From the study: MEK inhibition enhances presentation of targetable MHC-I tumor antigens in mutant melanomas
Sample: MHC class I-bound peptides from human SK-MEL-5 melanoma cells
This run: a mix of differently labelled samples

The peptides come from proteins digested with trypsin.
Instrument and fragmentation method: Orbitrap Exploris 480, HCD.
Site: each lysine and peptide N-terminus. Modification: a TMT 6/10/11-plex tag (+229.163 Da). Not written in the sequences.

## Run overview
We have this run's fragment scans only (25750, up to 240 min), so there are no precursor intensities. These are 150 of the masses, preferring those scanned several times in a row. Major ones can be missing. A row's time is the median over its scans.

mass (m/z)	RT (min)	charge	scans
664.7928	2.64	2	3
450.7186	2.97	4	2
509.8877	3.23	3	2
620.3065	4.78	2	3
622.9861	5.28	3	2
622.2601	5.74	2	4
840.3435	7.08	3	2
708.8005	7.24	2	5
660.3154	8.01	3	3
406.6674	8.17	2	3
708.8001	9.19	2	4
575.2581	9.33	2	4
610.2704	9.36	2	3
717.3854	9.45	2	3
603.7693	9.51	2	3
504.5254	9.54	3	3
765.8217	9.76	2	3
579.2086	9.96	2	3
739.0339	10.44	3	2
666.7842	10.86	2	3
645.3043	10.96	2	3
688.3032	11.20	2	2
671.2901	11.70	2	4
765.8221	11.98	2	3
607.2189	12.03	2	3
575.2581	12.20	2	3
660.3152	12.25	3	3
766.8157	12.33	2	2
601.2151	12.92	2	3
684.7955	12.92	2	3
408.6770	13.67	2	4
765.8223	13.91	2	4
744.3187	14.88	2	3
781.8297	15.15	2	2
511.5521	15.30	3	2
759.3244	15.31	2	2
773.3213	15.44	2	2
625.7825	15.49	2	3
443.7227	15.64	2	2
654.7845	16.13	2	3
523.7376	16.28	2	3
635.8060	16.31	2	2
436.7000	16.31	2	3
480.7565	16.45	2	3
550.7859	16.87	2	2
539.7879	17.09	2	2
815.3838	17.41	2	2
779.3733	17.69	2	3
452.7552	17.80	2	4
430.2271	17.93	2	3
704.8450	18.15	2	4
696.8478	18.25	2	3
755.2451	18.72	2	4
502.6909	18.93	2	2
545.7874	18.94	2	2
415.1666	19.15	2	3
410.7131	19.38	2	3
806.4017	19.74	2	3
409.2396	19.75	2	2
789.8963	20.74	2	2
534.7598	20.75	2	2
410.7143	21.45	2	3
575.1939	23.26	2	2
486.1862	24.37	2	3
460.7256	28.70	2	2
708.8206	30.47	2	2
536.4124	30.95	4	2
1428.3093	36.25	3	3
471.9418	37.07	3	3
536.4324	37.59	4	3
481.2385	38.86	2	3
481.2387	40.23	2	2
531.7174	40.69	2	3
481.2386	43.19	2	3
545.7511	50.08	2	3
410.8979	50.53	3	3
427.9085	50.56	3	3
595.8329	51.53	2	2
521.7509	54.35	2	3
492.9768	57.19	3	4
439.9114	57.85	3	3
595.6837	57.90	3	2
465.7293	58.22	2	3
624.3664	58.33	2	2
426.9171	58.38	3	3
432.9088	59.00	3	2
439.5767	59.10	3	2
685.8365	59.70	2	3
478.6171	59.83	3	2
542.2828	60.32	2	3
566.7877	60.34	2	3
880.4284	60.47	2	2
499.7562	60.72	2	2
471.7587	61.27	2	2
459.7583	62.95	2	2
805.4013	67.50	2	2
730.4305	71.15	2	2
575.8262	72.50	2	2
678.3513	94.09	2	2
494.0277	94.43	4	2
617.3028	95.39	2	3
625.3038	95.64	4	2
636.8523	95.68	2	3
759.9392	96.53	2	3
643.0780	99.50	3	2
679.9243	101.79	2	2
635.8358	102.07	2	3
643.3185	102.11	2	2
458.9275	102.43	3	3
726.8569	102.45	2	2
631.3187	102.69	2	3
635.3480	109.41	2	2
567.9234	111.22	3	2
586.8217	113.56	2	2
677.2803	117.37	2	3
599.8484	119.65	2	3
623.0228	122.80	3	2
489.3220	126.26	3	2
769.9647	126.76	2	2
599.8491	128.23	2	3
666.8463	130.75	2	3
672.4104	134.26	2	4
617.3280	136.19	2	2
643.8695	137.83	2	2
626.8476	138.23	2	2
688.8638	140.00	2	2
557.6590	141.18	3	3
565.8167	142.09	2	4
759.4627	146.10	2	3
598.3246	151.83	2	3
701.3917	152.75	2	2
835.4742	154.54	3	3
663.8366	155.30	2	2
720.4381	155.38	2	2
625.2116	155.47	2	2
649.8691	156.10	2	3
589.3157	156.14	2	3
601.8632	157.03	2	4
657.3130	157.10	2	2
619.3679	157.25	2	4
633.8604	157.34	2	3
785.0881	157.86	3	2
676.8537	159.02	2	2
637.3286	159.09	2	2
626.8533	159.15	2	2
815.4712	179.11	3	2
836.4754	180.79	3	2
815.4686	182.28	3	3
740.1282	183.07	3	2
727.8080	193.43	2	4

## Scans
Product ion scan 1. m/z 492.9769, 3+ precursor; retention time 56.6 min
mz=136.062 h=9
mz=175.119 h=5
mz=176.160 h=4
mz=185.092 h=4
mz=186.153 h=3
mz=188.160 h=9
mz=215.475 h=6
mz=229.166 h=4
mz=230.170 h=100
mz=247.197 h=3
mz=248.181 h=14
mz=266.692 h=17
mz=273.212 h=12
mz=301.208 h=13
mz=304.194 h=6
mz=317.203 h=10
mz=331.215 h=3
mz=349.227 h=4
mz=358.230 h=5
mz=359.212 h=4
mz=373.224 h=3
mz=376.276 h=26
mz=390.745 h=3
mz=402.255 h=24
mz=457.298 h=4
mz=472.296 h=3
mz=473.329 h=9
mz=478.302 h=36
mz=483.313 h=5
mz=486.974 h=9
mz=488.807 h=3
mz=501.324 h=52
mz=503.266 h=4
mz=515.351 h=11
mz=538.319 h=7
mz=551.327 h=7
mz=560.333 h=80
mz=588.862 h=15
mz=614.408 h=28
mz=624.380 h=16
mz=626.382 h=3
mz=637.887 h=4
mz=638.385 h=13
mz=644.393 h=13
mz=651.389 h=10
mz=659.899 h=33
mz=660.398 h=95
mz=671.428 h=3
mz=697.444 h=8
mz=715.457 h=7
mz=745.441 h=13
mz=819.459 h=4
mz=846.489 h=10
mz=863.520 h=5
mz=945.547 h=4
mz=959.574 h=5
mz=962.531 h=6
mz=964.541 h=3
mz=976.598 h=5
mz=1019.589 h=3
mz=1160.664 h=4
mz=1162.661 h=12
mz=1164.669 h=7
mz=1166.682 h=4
Peptide: ATVLTTERK
How sure: 0.99
Protein: Pre-mRNA-processing factor 19 (PRPF19, Q9UMS4)
Peak labels: tag ion = 230.170 | y2++ = 266.692 | a1 = 273.212 | b1 = 301.208 | y3++ = 331.215 | y4-NH3++ = 373.224 | y1 = 376.276 | b2 = 402.255 | a3 = 473.329 | b3-H2O = 483.313 | parent-H2O+++ = 486.974 | y6++ = 488.807 | b3 = 501.324 | y2-NH3 = 515.351 | b8++ = 551.327 | y8++ = 588.862 | b4 = 614.408 | y3-NH3 = 644.393 | b5-H2O = 697.444 | b5 = 715.457 | y4-NH3 = 745.441 | y5-NH3 = 846.489 | y5 = 863.520 | b7 = 945.547 | y6-NH3 = 959.574 | y6 = 976.598

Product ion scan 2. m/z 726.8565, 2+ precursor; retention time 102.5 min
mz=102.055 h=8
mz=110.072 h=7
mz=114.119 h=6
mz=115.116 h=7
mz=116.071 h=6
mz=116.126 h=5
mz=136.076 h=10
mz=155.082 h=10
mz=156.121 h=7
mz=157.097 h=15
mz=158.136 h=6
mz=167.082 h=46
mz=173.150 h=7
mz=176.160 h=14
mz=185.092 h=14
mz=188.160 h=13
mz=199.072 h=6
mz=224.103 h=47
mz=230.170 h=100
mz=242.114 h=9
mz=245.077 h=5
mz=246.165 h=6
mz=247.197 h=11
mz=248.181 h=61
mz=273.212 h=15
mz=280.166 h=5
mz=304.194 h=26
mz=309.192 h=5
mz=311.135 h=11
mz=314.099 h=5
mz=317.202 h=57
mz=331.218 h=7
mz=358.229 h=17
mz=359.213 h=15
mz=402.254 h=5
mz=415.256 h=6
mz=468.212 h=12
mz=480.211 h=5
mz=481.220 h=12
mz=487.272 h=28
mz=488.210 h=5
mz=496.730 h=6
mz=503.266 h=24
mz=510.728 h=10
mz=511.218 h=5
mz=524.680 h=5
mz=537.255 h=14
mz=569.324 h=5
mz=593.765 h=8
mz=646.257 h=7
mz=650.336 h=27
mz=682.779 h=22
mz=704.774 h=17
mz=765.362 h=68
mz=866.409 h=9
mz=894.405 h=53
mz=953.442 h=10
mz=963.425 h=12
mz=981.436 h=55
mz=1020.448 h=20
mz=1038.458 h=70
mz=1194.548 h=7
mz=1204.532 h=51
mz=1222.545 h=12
Peptide: QEYDESGPSIV
How sure: 0.99
Protein: Actin, cytoplasmic 2 (ACTG1, P63261) (or a close relative)
Peak labels: immonium E = 102.055 | immonium Y = 136.076 | internal-SGP-H2O = 224.103 | tag ion = 230.170 | internal-SGP = 242.114 | b1 = 358.229 | y4 = 415.256 | b2 = 487.272 | b3 = 650.336 | b4 = 765.362 | a5 = 866.409 | b5 = 894.405 | a6 = 953.442 | b6-H2O = 963.425 | b6 = 981.436 | b7-H2O = 1020.448 | b7 = 1038.458 | a9 = 1194.548 | b9-H2O = 1204.532 | b9 = 1222.545

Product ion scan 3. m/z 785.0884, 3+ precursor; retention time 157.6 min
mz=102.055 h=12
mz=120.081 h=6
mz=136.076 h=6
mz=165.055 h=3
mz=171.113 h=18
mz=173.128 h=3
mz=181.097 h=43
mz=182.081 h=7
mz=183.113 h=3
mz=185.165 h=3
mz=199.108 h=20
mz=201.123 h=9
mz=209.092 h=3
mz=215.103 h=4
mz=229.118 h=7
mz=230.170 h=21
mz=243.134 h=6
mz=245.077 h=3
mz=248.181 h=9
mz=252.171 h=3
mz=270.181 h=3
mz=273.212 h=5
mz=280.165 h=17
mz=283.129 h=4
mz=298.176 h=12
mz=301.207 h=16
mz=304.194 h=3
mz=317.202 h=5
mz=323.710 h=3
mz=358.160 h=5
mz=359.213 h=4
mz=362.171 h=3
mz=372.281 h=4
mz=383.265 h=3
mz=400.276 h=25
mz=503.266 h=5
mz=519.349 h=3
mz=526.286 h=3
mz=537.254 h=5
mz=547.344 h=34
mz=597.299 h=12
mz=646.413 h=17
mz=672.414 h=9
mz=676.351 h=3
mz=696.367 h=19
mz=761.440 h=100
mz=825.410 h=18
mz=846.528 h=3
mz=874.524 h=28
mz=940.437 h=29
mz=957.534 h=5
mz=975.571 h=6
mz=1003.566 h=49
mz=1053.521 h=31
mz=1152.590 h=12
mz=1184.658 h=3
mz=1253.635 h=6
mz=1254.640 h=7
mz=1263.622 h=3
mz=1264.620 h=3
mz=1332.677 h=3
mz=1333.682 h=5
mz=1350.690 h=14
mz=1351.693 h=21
Peptide: AVFVDLEPTVIDEVRTGTY
How sure: 0.99
Protein: Tubulin alpha-1A chain (TUBA1A, Q71U36) (or a close relative)
Peak labels: immonium E = 102.055 | immonium F = 120.081 | immonium Y = 136.076 | internal-PT-CO = 171.113 | internal-TV-CO = 173.128 | internal-PT-H2O = 181.097 | y1 = 182.081 | internal-TV-H2O = 183.113 | internal-PT = 199.108 | internal-TV = 201.123 | internal-VD = 215.103 | internal-DL = 229.118 | tag ion = 230.170 | internal-LE = 243.134 | internal-DE = 245.077 | a1 = 273.212 | internal-PTV-H2O = 280.165 | y2 = 283.129 | internal-PTV = 298.176 | b1 = 301.207 | internal-DLE = 358.160 | internal-FVD = 362.171 | a2 = 372.281 | b2 = 400.276 | a3 = 519.349 | internal-PTVID = 526.286 | b3 = 547.344 | y5 = 597.299 | b4 = 646.413 | y6 = 696.367 | b5 = 761.440 | y7 = 825.410 | a6 = 846.528 | b6 = 874.524 | y8 = 940.437 | a7 = 975.571 | b7 = 1003.566 | y9 = 1053.521 | y10 = 1152.590 | y11 = 1253.635 | y11 M+1 = 1254.640 | y12-H2O = 1332.677 | y12-H2O M+1 = 1333.682 | y12 = 1350.690 | y12 M+1 = 1351.693

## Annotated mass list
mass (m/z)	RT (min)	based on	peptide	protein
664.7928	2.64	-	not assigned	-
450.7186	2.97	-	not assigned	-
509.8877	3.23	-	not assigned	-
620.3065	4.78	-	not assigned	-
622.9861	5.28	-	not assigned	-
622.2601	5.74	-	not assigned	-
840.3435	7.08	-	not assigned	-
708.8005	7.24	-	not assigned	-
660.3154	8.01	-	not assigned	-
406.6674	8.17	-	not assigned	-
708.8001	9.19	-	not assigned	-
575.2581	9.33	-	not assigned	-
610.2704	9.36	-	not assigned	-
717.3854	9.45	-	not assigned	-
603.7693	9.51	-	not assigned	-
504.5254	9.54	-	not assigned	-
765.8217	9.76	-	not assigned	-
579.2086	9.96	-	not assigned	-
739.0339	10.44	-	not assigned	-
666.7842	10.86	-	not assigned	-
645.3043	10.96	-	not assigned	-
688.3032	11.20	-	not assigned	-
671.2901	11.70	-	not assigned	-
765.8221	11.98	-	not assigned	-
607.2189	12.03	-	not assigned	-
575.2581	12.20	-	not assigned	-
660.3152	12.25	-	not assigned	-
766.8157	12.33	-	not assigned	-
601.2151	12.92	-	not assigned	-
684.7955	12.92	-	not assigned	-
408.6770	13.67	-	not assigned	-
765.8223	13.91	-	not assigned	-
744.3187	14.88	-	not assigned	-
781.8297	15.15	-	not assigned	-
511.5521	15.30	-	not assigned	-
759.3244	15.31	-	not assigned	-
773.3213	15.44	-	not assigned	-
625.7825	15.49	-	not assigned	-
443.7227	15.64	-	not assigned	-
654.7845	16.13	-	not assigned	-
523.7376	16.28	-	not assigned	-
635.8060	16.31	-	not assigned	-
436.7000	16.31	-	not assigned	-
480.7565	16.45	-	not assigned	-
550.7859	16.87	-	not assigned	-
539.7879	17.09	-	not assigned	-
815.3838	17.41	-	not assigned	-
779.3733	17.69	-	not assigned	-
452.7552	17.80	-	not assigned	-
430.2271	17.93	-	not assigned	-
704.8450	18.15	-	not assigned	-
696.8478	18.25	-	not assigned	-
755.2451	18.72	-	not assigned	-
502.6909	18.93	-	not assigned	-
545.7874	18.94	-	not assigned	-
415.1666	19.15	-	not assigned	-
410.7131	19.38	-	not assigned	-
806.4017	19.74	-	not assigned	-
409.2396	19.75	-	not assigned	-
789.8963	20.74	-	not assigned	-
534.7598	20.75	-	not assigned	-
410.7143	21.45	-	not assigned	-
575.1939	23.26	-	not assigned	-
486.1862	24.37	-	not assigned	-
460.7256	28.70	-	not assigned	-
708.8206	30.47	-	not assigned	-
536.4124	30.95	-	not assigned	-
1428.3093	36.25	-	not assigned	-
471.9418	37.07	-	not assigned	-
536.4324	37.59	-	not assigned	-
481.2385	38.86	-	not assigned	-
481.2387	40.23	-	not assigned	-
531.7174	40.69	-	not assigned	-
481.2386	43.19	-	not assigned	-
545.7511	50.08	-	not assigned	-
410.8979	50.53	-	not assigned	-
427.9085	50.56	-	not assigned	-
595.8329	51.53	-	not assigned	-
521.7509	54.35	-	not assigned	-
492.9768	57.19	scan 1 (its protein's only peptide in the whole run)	ATVLTTERK	PRPF19 (rests on one peptide)
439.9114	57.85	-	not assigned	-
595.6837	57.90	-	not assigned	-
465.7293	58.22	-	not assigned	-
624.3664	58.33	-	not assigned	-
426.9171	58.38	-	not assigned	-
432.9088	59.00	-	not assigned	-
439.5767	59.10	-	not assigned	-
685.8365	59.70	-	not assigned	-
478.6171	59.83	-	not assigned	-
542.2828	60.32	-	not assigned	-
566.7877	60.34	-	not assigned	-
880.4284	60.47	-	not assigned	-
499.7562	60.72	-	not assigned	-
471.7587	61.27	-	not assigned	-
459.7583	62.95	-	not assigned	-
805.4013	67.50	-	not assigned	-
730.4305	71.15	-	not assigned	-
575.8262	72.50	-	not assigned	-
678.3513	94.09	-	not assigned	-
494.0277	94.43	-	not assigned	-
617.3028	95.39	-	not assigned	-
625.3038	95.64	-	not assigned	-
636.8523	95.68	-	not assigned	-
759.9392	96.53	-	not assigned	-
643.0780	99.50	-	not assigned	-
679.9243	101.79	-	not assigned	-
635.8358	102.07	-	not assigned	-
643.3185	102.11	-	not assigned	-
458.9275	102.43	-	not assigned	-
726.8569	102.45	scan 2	QEYDESGPSIV	ACTG1 (or a close relative)
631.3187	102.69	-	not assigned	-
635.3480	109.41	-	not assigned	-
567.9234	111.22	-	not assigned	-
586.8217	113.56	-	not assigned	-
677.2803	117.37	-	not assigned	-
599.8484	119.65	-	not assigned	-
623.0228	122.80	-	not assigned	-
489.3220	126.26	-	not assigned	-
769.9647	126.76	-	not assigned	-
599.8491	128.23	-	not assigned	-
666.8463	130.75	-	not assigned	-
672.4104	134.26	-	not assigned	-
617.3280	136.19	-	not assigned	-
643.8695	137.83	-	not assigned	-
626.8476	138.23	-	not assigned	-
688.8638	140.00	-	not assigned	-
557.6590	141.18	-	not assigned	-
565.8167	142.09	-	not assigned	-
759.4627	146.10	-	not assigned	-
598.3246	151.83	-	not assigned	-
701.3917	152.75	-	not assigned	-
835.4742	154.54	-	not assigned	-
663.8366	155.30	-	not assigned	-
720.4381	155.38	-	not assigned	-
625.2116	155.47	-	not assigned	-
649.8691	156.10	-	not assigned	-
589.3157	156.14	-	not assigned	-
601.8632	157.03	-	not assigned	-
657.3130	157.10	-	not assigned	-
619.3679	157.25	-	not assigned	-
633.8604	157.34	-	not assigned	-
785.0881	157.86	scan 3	AVFVDLEPTVIDEVRTGTY	TUBA1A (or a close relative)
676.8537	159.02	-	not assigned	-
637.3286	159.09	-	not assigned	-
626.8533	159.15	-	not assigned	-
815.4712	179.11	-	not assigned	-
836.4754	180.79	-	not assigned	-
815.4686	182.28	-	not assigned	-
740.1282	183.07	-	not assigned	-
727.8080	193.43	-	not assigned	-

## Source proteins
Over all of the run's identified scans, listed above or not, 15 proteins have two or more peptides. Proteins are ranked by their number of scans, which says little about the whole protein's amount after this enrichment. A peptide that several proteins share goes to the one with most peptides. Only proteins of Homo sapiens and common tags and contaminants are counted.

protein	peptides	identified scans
Vimentin (VIM, P08670)	14	46
Glyceraldehyde-3-phosphate dehydrogenase (GAPDH, P04406)	9	45
Actin, cytoplasmic 2 (ACTG1, P63261) (or a close relative)	12	37
Syntenin-1 (SDCBP, O00560)	2	35
Tubulin alpha-1A chain (TUBA1A, Q71U36) (or a close relative)	8	22
Lon protease homolog 2, peroxisomal (LONP2, Q86WA8)	4	15
THO complex subunit 4 (ALYREF, Q86V81)	2	15
Albumin (ALB, P02769, Bos taurus), a common contaminant	5	14
L-lactate dehydrogenase B chain (LDHB, P07195)	3	11
Heat shock protein beta-1 (HSPB1, P04792)	3	7
U5 small nuclear ribonucleoprotein 200 kDa helicase (SNRNP200, O75643)	3	6
NADH dehydrogenase [ubiquinone] 1 subunit C2 (NDUFC2, O95298)	2	5
MICOS complex subunit MIC60 (IMMT, Q16891)	2	3
DNA topoisomerase 2-beta (TOP2B, Q02880)	2	3
Kinesin-like protein KIF3A (KIF3A, Q9Y496)	2	2